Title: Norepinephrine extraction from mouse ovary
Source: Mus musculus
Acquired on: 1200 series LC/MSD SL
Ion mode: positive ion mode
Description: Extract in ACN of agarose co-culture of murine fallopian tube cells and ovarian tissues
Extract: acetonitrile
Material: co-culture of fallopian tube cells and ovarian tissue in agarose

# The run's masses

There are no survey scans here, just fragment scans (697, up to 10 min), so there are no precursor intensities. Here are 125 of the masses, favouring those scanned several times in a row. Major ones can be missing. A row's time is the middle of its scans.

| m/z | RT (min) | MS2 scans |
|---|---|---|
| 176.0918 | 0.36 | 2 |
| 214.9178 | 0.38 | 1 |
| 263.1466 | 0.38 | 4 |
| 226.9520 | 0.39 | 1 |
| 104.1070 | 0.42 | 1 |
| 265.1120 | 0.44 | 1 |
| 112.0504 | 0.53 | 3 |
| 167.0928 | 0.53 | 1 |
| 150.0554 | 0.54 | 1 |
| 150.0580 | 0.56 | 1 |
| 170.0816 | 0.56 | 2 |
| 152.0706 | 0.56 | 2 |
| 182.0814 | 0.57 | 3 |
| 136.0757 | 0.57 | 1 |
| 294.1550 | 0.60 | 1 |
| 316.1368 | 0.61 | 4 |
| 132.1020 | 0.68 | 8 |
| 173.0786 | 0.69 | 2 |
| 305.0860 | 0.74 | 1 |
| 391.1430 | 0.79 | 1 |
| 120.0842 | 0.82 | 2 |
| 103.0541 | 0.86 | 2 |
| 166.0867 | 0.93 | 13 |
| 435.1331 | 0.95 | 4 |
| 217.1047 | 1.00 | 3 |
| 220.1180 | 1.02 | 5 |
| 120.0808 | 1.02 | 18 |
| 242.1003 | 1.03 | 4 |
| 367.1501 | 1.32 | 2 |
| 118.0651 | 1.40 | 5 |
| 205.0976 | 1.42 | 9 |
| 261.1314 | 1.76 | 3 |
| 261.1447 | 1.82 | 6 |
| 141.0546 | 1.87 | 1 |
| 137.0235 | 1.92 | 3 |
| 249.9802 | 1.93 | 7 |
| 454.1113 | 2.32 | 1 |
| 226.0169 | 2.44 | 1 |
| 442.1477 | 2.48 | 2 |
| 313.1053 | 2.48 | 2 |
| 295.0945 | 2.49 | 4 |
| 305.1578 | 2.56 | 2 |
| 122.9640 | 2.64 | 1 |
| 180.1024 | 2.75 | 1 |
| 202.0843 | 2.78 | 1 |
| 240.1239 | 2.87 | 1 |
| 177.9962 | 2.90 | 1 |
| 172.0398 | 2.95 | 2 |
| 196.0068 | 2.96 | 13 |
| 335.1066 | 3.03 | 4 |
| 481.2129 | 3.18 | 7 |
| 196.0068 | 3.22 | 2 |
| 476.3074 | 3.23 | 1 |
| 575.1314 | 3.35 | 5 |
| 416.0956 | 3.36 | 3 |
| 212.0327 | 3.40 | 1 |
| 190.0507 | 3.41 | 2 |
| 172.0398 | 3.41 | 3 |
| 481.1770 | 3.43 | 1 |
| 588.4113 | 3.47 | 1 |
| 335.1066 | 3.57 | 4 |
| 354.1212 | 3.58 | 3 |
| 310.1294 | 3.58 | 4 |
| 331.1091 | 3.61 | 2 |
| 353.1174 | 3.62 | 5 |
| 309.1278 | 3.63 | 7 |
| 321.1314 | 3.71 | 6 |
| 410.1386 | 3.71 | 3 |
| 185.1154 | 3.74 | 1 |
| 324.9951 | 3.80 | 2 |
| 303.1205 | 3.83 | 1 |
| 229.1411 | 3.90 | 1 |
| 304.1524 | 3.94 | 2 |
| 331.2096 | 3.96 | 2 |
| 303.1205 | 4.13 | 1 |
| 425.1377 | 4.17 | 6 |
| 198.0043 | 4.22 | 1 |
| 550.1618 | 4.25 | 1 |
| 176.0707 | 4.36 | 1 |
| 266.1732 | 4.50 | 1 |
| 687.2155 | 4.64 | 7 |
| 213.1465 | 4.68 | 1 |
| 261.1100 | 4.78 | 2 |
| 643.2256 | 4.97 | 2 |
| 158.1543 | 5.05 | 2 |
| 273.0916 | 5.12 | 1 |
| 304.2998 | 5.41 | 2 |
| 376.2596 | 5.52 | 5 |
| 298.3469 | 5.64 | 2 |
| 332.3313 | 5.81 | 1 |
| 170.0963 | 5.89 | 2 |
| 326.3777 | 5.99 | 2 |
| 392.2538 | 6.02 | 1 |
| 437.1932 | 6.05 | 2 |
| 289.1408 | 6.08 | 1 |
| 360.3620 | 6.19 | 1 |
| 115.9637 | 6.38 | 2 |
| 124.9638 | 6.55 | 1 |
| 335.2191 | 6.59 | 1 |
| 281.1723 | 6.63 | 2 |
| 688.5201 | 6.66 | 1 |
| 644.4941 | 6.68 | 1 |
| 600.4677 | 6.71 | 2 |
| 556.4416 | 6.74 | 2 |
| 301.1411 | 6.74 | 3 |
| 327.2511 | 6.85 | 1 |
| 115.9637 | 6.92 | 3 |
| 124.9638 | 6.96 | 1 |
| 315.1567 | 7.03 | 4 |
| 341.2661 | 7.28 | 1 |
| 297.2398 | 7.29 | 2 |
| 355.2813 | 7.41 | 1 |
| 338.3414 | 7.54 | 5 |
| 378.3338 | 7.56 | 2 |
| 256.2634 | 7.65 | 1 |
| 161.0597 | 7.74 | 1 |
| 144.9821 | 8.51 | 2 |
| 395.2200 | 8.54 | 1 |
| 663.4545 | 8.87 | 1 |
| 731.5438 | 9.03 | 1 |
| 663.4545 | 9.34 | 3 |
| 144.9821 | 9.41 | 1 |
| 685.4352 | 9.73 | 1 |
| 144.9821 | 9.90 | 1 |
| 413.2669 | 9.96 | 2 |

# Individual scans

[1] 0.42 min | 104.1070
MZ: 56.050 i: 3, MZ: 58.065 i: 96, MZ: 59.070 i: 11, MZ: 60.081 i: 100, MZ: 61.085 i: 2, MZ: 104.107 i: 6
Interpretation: Best structure, with high confidence: Choline, C[N+](C)(C)CCO (C5H14NO, [M]+). Estimated probability 0.92. Likely class: Organonitrogen compounds.
Peaks:
58.065 C3H8N+ dimethyliminium
60.081 C3H10N+ protonated trimethylamine
104.107 C5H14NO+ (precursor)
Chance of each structure for C5H14NO [M]+:
Choline, C[N+](C)(C)CCO, p=92%
none of these, p=8%

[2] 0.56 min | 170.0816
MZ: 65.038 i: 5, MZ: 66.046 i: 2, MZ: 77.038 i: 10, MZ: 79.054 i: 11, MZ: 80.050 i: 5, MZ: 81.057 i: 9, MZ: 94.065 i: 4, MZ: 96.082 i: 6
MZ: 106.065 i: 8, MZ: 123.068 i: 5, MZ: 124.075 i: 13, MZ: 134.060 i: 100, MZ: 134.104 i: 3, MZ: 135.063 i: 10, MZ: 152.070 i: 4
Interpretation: [M+H]+, C8H11NO3, c1(O)c(C)ncc(CO)c1CO, pyridoxine [level 2] Isomers are not excluded. Class: Organoheterocyclic compounds > Pyridines and derivatives.
Peaks:
77.038 C6H5+
79.054 C6H7+
80.050 C5H6N+
94.065 C6H8N+
106.065 C7H8N+
124.075 C7H10NO+
134.060 C8H8NO+
152.070 C8H10NO2+

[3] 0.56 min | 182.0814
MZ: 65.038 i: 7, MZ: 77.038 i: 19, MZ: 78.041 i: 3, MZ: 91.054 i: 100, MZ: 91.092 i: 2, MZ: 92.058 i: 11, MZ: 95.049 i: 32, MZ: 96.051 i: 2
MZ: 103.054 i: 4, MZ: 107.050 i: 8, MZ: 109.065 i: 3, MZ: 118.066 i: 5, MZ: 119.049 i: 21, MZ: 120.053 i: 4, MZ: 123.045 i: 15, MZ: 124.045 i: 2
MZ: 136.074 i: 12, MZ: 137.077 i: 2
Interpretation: Putatively Tyrosine (C9H11NO3, [M+H]+): NC(Cc1ccc(O)cc1)C(=O)O A positional isomer or stereoisomer could give the same spectrum. Compound class: Organic acids and derivatives / Carboxylic acids and derivatives.
Peaks:
65.038 C5H5+
77.038 C6H5+ phenyl
91.054 C7H7+ benzyl/tropylium
95.049 C6H7O+
103.054 C8H7+
107.050 C7H7O+ hydroxybenzyl
109.065 C7H9O+
118.066 C8H8N+
119.049 C8H7O+
123.045 C7H7O2+

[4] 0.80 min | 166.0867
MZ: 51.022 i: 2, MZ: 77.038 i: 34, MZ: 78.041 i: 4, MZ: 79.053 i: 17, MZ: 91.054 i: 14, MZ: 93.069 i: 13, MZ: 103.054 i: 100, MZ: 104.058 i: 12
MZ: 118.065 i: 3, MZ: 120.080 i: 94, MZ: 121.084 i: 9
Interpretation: Neutral formula C9H11NO2 ([M+H]+); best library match Phenylalanine, SMILES NC(Cc1ccccc1)C(=O)O. Regioisomers cannot be ruled out by MS2. Compound class: Carboxylic acids and derivatives.
Peaks:
77.038 C6H5+ phenyl
79.053 C6H7+
91.054 C7H7+ benzyl/tropylium
93.069 C7H9+
103.054 C8H7+
118.065 C8H8N+
120.080 C8H10N+ phenylalanine immonium

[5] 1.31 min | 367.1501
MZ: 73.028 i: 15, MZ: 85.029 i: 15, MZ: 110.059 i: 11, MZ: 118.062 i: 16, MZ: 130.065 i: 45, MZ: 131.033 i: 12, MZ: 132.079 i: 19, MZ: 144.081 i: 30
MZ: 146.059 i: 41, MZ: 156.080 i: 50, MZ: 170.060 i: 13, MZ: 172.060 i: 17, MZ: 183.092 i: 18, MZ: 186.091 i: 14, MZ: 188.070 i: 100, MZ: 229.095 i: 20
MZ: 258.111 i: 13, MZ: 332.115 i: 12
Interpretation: [M+H]+ of C17H22N2O7. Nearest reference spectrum 1-beta-D-Glucopyranosyl-L-tryptophan, NC(Cc1cn(C2OC(CO)C(O)C(O)C2O)c2ccccc12)C(=O)O; the fit is partial, so an isomer is as likely.
Peaks:
85.029 C4H5O2+
130.065 C9H8N+
132.079 C9H10N+
144.081 C10H10N+
146.059 C9H8NO+
156.080 C11H10N+
170.060 C11H8NO+
172.060 C7H10NO4+
183.092 C12H11N2+
186.091 C12H12NO+
188.070 C11H10NO2+
229.095 C13H13N2O2+
258.111 C15H16NO3+

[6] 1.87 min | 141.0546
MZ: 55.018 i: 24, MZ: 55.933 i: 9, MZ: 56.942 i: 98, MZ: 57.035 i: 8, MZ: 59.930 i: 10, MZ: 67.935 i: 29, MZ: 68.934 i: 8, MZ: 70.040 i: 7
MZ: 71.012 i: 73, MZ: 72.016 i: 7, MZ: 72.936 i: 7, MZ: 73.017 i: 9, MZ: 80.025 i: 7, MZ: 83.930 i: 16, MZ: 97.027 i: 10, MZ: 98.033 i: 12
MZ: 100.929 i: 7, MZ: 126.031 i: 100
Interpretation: Tentatively Ethyl maltol, CCc1occc(=O)c1O (C7H8O3, [M+H]+). Estimated probability 0.58.
Peaks:
55.018 C3H3O+
71.012 C3H3O2+
126.031 C6H6O3+•
Chance of each structure for C7H8O3 [M+H]+:
Ethyl maltol, CCc1occc(=O)c1O, p=58%
COc1occc(=O)c1C (in silico), p=3%
none of these, p=39%

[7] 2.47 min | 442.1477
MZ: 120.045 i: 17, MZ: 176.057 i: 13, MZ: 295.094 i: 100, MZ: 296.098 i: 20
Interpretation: folic acid, C19H19N7O6, [M+H]+, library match (level 2). SMILES Nc1nc(=O)c2nc(CNc3ccc(C(=O)NC(CCC(=O)O)C(=O)O)cc3)cnc2[nH]1.
Peaks:
120.045 C7H6NO+
176.057 C7H6N5O+

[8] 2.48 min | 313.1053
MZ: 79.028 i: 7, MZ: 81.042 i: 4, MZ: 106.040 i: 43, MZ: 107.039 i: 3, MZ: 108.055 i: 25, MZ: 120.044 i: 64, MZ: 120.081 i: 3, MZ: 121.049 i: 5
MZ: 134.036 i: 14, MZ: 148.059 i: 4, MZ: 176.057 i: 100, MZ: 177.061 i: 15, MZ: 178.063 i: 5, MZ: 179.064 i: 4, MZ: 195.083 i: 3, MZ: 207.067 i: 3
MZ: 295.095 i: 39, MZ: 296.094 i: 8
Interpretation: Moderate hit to Pteroic acid, Nc1nc(=O)c2nc(CNc3ccc(C(=O)O)cc3)cnc2[nH]1; C14H12N6O3 as [M+H]+. The formula is firmer than the structure. Compound class: Pteridines and derivatives.
Peaks:
79.028 C4H3N2+
106.040 C5H4N3+
108.055 C5H6N3+
120.044 C7H6NO+
134.036 C8H6O2+•
176.057 C7H6N5O+

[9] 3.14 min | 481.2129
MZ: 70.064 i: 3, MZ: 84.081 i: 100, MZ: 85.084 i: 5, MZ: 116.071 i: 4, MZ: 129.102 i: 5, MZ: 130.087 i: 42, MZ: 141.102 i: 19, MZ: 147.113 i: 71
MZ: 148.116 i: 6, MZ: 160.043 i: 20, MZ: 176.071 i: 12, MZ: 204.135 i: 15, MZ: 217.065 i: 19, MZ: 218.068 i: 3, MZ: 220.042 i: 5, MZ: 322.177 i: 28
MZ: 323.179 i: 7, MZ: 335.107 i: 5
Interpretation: Tentatively penicilloyl polylysine, CC1(C)SC(C(NC(=O)Cc2ccccc2)C(=O)NCCCCC(N)C(=O)O)NC1C(=O)O (C22H32N4O6S, [M+H]+). Estimated probability 0.52. Likely class: Carboxylic acids and derivatives.
Peaks:
84.081 C5H10N+
129.102 C6H13N2O+
130.087 C6H12NO2+
141.102 C7H13N2O+
147.113 C6H15N2O2+
160.043 C6H10NO2S+
176.071 C10H10NO2+
204.135 C8H18N3O3+
220.042 C11H10NO2S+
335.107 C16H19N2O4S+
Chance of each structure for C22H32N4O6S [M+H]+:
penicilloyl polylysine, CC1(C)SC(C(NC(=O)Cc2ccccc2)C(=O)NCCCCC(N)C(=O)O)NC1C(=O)O, p=52%
none of these, p=48%

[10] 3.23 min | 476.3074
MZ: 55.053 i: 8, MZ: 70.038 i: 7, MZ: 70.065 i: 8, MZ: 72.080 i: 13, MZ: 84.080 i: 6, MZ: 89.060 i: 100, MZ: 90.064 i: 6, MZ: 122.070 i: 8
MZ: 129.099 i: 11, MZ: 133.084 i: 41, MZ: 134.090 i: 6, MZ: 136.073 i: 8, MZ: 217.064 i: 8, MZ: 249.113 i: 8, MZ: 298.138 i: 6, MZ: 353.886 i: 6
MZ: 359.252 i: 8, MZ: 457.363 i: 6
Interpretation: Likely decaethylene glycol, OCCOCCOCCOCCOCCOCCOCCOCCOCCOCCO (C20H42O11, [M+NH4]+). Estimated probability 0.78.
Peaks:
55.053 C4H7+
89.060 C4H9O2+
249.113 C14H17O4+
Chance of each structure for C20H42O11 [M+NH4]+:
decaethylene glycol, OCCOCCOCCOCCOCCOCCOCCOCCOCCOCCO, p=78%
none of these, p=22%

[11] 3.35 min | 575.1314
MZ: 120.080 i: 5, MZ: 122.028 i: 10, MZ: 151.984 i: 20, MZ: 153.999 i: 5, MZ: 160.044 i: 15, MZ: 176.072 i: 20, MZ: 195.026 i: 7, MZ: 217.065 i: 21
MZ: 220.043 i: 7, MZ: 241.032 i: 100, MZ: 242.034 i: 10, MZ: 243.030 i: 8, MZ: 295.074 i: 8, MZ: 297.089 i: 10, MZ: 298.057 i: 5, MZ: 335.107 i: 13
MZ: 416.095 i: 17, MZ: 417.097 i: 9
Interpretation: [M+H]+ of C22H30N4O8S3; probably CC1(C)SC(C(NC(=O)Cc2ccccc2)C(=O)NC(CSSCC(N)C(=O)O)C(=O)O)NC1C(=O)O or a near isomer. Estimated probability 0.72. Likely class: Carboxylic acids and derivatives.
Peaks:
120.080 C8H10N+
122.028 C3H8NO2S+
151.984 C3H6NO2S2+
160.044 C6H10NO2S+
220.043 C11H10NO2S+

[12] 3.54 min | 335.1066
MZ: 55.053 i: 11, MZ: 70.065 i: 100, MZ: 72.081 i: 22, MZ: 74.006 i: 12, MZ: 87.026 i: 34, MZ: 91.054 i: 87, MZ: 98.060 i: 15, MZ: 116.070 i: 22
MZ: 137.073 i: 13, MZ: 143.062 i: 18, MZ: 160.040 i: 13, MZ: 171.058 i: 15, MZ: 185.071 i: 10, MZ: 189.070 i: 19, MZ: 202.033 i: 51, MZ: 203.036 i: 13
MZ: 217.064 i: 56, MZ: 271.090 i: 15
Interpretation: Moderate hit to Penicillin G, CC1(C)SC2C(NC(=O)Cc3ccccc3)C(=O)N2C1C(=O)O; C16H18N2O4S as [M+H]+. The formula is firmer than the structure.
Peaks:
70.065 C4H8N+
72.081 C4H10N+
74.006 C2H4NS+
87.026 C4H7S+
91.054 C7H7+
98.060 C5H8NO+
116.070 C5H10NO2+
137.073 C4H13N2OS+
160.040 C9H6NO2+
171.058 C7H11N2OS+
217.064 C8H13N2O3S+
271.090 C15H15N2OS+

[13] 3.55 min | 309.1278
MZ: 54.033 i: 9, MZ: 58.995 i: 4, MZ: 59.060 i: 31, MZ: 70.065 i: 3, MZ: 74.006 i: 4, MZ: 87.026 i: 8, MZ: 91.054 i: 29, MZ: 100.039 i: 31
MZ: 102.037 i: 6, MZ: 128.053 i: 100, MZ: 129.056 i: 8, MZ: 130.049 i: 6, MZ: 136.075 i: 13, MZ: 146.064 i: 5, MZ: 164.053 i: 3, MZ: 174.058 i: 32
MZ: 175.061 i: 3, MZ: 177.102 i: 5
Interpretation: Likely benzylpenilloic acid, CC1(C)SC(CNC(=O)Cc2ccccc2)NC1C(=O)O (C15H20N2O3S, [M+H]+). Estimated probability 0.76.
Peaks:
54.033 C3H4N+
58.995 C2H3S+
59.060 C2H7N2+
74.006 C2H4NS+
87.026 C4H7S+
91.054 C7H7+ benzyl/tropylium
100.039 C4H6NO2+
102.037 C4H8NS+
128.053 C6H10NS+
130.049 C5H8NO3+
136.075 C8H10NO+
146.064 C6H12NOS+
174.058 C7H12NO2S+
177.102 C10H13N2O+
Chance of each structure for C15H20N2O3S [M+H]+:
benzylpenilloic acid, CC1(C)SC(CNC(=O)Cc2ccccc2)NC1C(=O)O, p=76%
none of these, p=24%

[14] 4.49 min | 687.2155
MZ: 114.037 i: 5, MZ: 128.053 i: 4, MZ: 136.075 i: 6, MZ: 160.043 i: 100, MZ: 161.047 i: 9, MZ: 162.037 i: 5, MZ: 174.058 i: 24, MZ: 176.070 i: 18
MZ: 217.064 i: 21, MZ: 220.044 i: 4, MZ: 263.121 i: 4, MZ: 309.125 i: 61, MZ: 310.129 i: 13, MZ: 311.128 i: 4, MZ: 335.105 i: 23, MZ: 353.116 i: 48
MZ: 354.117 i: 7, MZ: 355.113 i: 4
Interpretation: Tentatively CC1(C)SC(C(NC(=O)Cc2ccccc2)C(=O)N2C(C(NC(=O)Cc3ccccc3)C(=O)O)SC(C)(C)C2C(=O)O)NC1C(=O)O or a related isomer (C32H38N4O9S2, [M+H]+). Estimated probability 0.69.
Peaks:
114.037 C5H8NS+
136.075 C8H10NO+
160.043 C6H10NO2S+
162.037 C9H8NS+
174.058 C7H12NO2S+
176.070 C10H10NO2+
220.044 C7H10NO7+

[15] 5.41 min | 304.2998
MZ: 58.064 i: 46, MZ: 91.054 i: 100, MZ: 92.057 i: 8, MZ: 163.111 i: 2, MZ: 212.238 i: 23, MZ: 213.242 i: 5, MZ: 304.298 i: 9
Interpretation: [M]+ of C21H38N: Benzododecinium, CCCCCCCCCCCC[N+](C)(C)Cc1ccccc1, or an isomer much like it. Estimated probability 0.96.
Peaks:
58.064 C3H8N+
91.054 C7H7+
212.238 C14H30N+
304.298 C21H38N+ (precursor)

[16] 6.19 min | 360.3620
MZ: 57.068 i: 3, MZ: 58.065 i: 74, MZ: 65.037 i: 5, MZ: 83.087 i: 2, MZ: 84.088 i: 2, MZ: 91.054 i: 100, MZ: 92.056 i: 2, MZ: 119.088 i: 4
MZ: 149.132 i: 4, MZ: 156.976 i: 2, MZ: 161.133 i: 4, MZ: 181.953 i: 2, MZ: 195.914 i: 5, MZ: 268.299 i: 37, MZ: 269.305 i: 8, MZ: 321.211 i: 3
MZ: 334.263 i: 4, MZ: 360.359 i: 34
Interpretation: [M]+ of C25H46N: Cetalkonium, CCCCCCCCCCCCCCCC[N+](C)(C)Cc1ccccc1, or an isomer much like it. Estimated probability 0.94. Likely class: Benzene and substituted derivatives.
Peaks:
58.065 C3H8N+
91.054 C7H7+
149.132 C11H17+
268.299 C18H38N+
360.359 C25H46N+ (precursor)

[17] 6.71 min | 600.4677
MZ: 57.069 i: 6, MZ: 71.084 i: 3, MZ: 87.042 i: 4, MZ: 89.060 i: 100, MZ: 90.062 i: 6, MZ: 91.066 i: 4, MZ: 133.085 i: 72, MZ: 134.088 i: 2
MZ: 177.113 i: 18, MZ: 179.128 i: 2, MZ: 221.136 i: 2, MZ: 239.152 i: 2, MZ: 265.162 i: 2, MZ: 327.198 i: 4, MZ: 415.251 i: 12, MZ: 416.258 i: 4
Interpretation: [M+NH4]+ of C30H62O10; probably Polidocanol, CCCCCCCCCCCCOCCOCCOCCOCCOCCOCCOCCOCCOCCO or a near isomer. Estimated probability 0.84. Likely class: Organooxygen compounds.
Peaks:
57.069 C4H9+
89.060 C4H9O2+
133.085 C6H13O3+
415.251 C18H39O10+

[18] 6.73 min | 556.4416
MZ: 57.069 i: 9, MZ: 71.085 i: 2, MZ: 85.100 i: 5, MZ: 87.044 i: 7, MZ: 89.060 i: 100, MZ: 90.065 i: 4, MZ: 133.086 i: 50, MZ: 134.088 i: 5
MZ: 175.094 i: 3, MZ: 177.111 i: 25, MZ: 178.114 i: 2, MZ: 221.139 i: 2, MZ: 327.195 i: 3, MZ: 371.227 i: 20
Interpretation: [M+NH4]+ of C28H58O9; probably Octaethylene glycol monododecyl ether, CCCCCCCCCCCCOCCOCCOCCOCCOCCOCCOCCOCCO or a near isomer. Estimated probability 0.73. Likely class: Organooxygen compounds.
Peaks:
57.069 C4H9+
87.044 C4H7O2+
89.060 C4H9O2+
133.086 C6H13O3+
177.111 C8H17O4+
371.227 C16H35O9+

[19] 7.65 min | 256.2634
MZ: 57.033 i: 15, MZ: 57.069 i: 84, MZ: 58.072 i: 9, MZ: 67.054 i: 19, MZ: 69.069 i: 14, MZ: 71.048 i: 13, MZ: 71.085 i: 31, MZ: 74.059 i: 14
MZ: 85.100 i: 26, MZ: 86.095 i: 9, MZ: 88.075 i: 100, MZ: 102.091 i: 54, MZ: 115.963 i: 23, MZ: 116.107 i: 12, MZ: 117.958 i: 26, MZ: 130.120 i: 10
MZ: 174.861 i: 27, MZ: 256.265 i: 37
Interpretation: [M+H]+ of C16H33NO; probably Palmitamide, CCCCCCCCCCCCCCCC(N)=O or a near isomer. Estimated probability 0.82.
Peaks:
57.033 C3H5O+
57.069 C4H9+
67.054 C5H7+
69.069 C5H9+
71.085 C5H11+
74.059 C3H8NO+
85.100 C6H13+
88.075 C4H10NO+
102.091 C5H12NO+
116.107 C6H14NO+
256.265 C16H34NO+ (precursor)

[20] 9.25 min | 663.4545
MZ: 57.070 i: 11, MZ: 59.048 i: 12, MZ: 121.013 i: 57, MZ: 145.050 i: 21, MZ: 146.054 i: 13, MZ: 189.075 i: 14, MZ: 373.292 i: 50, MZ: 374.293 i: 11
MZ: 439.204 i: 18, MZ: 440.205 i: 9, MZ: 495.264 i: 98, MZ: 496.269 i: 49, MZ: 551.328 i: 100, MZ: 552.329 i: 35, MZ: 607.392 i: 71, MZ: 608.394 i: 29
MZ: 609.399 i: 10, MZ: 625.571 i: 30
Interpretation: Tentatively Tris(2,4-di-tert-butylphenyl)phosphate, CC(C)(C)c1ccc(OP(=O)(Oc2ccc(C(C)(C)C)cc2C(C)(C)C)Oc2ccc(C(C)(C)C)cc2C(C)(C)C)c(C(C)(C)C)c1 or a related isomer (C42H63O4P, [M+H]+). Estimated probability 0.56. Likely class: Organic phosphoric acids and derivatives.
Peaks:
57.070 C4H9+
439.204 C26H32O4P+
495.264 C30H40O4P+
551.328 C34H48O4P+
607.392 C38H56O4P+
Chance of each structure for C42H63O4P [M+H]+:
Tris(2,4-di-tert-butylphenyl)phosphate, CC(C)(C)c1ccc(OP(=O)(Oc2ccc(C(C)(C)C)cc2C(C)(C)C)Oc2ccc(C(C)(C)C)cc2C(C)(C)C)c(C(C)(C)C)c1, p=38%
tris(2,6-ditert-butylphenyl) phosphate, CC(C)(C)c1cccc(C(C)(C)C)c1OP(=O)(Oc1c(C(C)(C)C)cccc1C(C)(C)C)Oc1c(C(C)(C)C)cccc1C(C)(C)C, p=9%
tris(2,3-ditert-butylphenyl) phosphate, CC(C)(C)c1cccc(OP(=O)(Oc2cccc(C(C)(C)C)c2C(C)(C)C)Oc2cccc(C(C)(C)C)c2C(C)(C)C)c1C(C)(C)C, p=6%
tris(2,5-ditert-butylphenyl) phosphate, CC(C)(C)c1ccc(C(C)(C)C)c(OP(=O)(Oc2cc(C(C)(C)C)ccc2C(C)(C)C)Oc2cc(C(C)(C)C)ccc2C(C)(C)C)c1, p=4%
none of these, p=43%

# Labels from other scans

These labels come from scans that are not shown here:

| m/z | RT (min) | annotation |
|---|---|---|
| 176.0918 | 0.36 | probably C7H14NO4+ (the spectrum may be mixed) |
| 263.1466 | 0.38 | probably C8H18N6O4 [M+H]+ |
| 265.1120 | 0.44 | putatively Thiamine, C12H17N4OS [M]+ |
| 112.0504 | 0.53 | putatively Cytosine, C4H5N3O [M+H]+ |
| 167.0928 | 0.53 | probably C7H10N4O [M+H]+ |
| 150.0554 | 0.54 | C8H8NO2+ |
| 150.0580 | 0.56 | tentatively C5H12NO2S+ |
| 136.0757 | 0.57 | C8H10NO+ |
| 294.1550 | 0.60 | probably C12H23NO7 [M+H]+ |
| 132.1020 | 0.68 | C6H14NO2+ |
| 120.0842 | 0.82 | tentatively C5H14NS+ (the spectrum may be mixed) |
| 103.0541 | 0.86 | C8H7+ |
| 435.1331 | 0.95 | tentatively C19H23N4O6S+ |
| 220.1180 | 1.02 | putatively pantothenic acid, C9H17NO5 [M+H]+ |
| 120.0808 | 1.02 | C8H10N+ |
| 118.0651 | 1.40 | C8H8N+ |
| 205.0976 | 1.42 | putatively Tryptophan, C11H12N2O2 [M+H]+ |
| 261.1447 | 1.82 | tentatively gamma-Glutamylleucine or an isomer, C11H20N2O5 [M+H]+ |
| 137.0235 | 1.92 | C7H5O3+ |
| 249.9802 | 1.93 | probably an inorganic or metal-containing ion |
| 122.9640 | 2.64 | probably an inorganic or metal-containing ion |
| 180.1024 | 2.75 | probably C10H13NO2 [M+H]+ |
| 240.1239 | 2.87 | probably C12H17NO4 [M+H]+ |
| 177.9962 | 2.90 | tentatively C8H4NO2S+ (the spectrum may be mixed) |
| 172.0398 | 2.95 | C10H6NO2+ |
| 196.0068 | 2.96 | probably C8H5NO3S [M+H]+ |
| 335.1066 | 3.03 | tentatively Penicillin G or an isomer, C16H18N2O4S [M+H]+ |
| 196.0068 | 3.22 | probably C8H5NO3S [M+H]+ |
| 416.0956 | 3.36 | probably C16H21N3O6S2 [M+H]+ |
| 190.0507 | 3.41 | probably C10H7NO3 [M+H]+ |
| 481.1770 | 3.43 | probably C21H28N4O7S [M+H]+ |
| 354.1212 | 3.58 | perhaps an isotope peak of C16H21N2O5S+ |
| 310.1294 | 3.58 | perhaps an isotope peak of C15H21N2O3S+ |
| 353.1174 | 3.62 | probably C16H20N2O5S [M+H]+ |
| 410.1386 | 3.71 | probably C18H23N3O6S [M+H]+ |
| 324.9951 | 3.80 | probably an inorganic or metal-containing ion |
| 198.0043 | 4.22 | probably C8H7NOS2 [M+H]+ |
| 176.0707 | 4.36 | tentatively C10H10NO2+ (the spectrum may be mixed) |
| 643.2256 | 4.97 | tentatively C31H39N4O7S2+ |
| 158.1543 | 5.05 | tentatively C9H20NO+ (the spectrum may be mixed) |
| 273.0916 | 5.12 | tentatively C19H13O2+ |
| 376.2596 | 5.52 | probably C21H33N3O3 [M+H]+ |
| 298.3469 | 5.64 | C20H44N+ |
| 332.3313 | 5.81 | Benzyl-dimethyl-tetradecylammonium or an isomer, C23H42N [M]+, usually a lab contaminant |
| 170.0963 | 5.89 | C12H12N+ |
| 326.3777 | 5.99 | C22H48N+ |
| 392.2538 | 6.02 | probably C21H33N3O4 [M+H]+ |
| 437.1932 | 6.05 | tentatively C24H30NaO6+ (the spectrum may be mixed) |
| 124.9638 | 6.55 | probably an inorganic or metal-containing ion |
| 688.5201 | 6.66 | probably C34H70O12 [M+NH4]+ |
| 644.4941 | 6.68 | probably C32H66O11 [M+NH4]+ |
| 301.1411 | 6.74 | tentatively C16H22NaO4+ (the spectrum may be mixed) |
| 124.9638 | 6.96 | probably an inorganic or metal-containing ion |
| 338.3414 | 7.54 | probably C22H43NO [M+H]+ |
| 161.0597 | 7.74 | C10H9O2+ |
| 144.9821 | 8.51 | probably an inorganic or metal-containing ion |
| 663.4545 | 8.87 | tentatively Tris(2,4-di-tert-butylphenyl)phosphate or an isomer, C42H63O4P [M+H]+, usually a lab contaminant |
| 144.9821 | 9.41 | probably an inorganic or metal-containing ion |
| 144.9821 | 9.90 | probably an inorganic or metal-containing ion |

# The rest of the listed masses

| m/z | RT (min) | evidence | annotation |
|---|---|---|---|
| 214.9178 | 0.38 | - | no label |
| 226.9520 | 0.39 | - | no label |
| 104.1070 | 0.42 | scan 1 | Choline, C5H14NO [M]+ |
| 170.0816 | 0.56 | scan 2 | putatively pyridoxine, C8H11NO3 [M+H]+ |
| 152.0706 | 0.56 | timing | probably [M+H-H2O]+ of the molecule that gives 170.0816 (putatively pyridoxine) |
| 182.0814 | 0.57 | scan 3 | putatively Tyrosine, C9H11NO3 [M+H]+ |
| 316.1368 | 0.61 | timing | probably [M+Na]+ of the molecule that gives 294.1550 (C12H23NO7) |
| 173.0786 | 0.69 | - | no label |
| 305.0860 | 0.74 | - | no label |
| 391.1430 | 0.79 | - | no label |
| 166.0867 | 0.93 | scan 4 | putatively Phenylalanine, C9H11NO2 [M+H]+ |
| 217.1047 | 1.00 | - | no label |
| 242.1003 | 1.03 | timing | probably [M+Na]+ of the molecule that gives 220.1180 (putatively pantothenic acid) |
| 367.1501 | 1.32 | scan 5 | tentatively 1-beta-D-Glucopyranosyl-L-tryptophan or an isomer, C17H22N2O7 [M+H]+ |
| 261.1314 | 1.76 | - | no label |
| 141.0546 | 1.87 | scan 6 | tentatively Ethyl maltol, C7H8O3 [M+H]+ |
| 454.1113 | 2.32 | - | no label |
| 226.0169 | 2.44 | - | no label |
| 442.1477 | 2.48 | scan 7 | putatively folic acid, C19H19N7O6 [M+H]+ |
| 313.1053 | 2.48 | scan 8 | tentatively Pteroic acid or an isomer, C14H12N6O3 [M+H]+ |
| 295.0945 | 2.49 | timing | probably [M+H-H2O]+ of the molecule that gives 313.1053 (tentatively Pteroic acid or an isomer) |
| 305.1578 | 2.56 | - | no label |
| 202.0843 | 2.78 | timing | probably [M+Na]+ of the molecule that gives 180.1024 (C10H13NO2) |
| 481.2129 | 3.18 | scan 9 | tentatively penicilloyl polylysine, C22H32N4O6S [M+H]+ |
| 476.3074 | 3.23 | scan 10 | likely decaethylene glycol, C20H42O11 [M+NH4]+, usually a lab contaminant |
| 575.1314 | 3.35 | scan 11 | likely CC1(C)SC(C(NC(=O)Cc2ccccc2)C(=O)NC(CSSCC(N)C(=O)O)C(=O)O)NC1C(=O)O or an isomer, C22H30N4O8S3 [M+H]+ |
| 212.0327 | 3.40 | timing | probably [M+Na]+ of the molecule that gives 190.0507 (C10H7NO3) |
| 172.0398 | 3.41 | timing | probably [M+H-H2O]+ of the molecule that gives 190.0507 (C10H7NO3) |
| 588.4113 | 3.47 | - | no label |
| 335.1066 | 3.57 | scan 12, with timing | tentatively Penicillin G or an isomer, C16H18N2O4S [M+H]+, though it may just be [M+H-H2O]+ of the molecule that gives 353.1174 (C16H20N2O5S) |
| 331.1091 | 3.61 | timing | probably [M+Na]+ of the molecule that gives 309.1278 (likely benzylpenilloic acid) |
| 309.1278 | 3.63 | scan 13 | likely benzylpenilloic acid, C15H20N2O3S [M+H]+ |
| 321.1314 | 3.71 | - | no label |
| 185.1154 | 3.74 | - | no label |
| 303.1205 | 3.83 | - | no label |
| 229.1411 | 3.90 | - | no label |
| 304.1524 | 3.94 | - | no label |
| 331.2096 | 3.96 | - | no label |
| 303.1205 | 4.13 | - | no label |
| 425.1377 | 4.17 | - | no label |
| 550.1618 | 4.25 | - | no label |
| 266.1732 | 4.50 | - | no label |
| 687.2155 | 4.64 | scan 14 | tentatively CC1(C)SC(C(NC(=O)Cc2ccccc2)C(=O)N2C(C(NC(=O)Cc3ccccc3)C(=O)O)SC(C)(C)C2C(=O)O)NC1C(=O)O or an isomer, C32H38N4O9S2 [M+H]+ |
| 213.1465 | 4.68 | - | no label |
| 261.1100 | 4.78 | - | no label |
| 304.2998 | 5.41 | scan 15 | Benzododecinium or an isomer, C21H38N [M]+, usually a lab contaminant |
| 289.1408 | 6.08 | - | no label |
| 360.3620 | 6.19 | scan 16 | Cetalkonium or an isomer, C25H46N [M]+, usually a lab contaminant |
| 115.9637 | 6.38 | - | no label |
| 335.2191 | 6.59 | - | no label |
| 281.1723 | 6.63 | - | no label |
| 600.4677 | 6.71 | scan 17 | likely Polidocanol or an isomer, C30H62O10 [M+NH4]+, usually a lab contaminant |
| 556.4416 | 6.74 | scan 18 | likely Octaethylene glycol monododecyl ether or an isomer, C28H58O9 [M+NH4]+, usually a lab contaminant |
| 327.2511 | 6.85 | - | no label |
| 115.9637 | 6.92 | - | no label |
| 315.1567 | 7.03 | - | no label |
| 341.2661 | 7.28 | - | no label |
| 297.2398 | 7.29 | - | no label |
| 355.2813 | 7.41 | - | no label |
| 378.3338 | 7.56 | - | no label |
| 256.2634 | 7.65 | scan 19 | likely Palmitamide or an isomer, C16H33NO [M+H]+, usually a lab contaminant |
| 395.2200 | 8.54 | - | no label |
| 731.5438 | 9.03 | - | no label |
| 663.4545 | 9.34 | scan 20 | tentatively Tris(2,4-di-tert-butylphenyl)phosphate or an isomer, C42H63O4P [M+H]+, usually a lab contaminant |
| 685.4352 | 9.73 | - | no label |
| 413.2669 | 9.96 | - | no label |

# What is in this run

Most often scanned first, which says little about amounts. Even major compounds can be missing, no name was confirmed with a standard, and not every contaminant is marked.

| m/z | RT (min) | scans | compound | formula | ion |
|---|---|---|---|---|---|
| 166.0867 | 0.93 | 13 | putatively Phenylalanine | C9H11NO2 | [M+H]+ |
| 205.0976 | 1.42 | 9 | putatively Tryptophan | C11H12N2O2 | [M+H]+ |
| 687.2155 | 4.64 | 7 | tentatively CC1(C)SC(C(NC(=O)Cc2ccccc2)C(=O)N2C(C(NC(=O)Cc3ccccc3)C(=O)O)SC(C)(C)C2C(=O)O)NC1C(=O)O or an isomer | C32H38N4O9S2 | [M+H]+ |
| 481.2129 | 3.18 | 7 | tentatively penicilloyl polylysine | C22H32N4O6S | [M+H]+ |
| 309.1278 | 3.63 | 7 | likely benzylpenilloic acid | C15H20N2O3S | [M+H]+ |
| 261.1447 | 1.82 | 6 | tentatively gamma-Glutamylleucine or an isomer | C11H20N2O5 | [M+H]+ |
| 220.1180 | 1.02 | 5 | putatively pantothenic acid | C9H17NO5 | [M+H]+ |
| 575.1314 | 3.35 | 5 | likely CC1(C)SC(C(NC(=O)Cc2ccccc2)C(=O)NC(CSSCC(N)C(=O)O)C(=O)O)NC1C(=O)O or an isomer | C22H30N4O8S3 | [M+H]+ |
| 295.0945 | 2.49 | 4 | tentatively Pteroic acid or an isomer | C14H12N6O3 | probably [M+H-H2O]+ |
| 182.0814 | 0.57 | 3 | putatively Tyrosine | C9H11NO3 | [M+H]+ |
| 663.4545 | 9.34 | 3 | tentatively Tris(2,4-di-tert-butylphenyl)phosphate or an isomer, usually a lab contaminant | C42H63O4P | [M+H]+ |
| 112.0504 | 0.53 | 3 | putatively Cytosine | C4H5N3O | [M+H]+ |
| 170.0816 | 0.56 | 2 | putatively pyridoxine | C8H11NO3 | [M+H]+ |
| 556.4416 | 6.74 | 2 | likely Octaethylene glycol monododecyl ether or an isomer, usually a lab contaminant | C28H58O9 | [M+NH4]+ |
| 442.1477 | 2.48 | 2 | putatively folic acid | C19H19N7O6 | [M+H]+ |
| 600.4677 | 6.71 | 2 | likely Polidocanol or an isomer, usually a lab contaminant | C30H62O10 | [M+NH4]+ |
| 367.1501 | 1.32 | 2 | tentatively 1-beta-D-Glucopyranosyl-L-tryptophan or an isomer | C17H22N2O7 | [M+H]+ |
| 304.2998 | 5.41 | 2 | Benzododecinium or an isomer, usually a lab contaminant | C21H38N | [M]+ |
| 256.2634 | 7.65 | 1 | likely Palmitamide or an isomer, usually a lab contaminant | C16H33NO | [M+H]+ |
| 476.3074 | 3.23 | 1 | likely decaethylene glycol, usually a lab contaminant | C20H42O11 | [M+NH4]+ |
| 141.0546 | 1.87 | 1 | tentatively Ethyl maltol | C7H8O3 | [M+H]+ |
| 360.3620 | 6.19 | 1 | Cetalkonium or an isomer, usually a lab contaminant | C25H46N | [M]+ |
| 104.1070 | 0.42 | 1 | Choline | C5H14NO | [M]+ |
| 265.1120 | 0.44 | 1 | putatively Thiamine | C12H17N4OS | [M]+ |
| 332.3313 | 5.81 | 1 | Benzyl-dimethyl-tetradecylammonium or an isomer, usually a lab contaminant | C23H42N | [M]+ |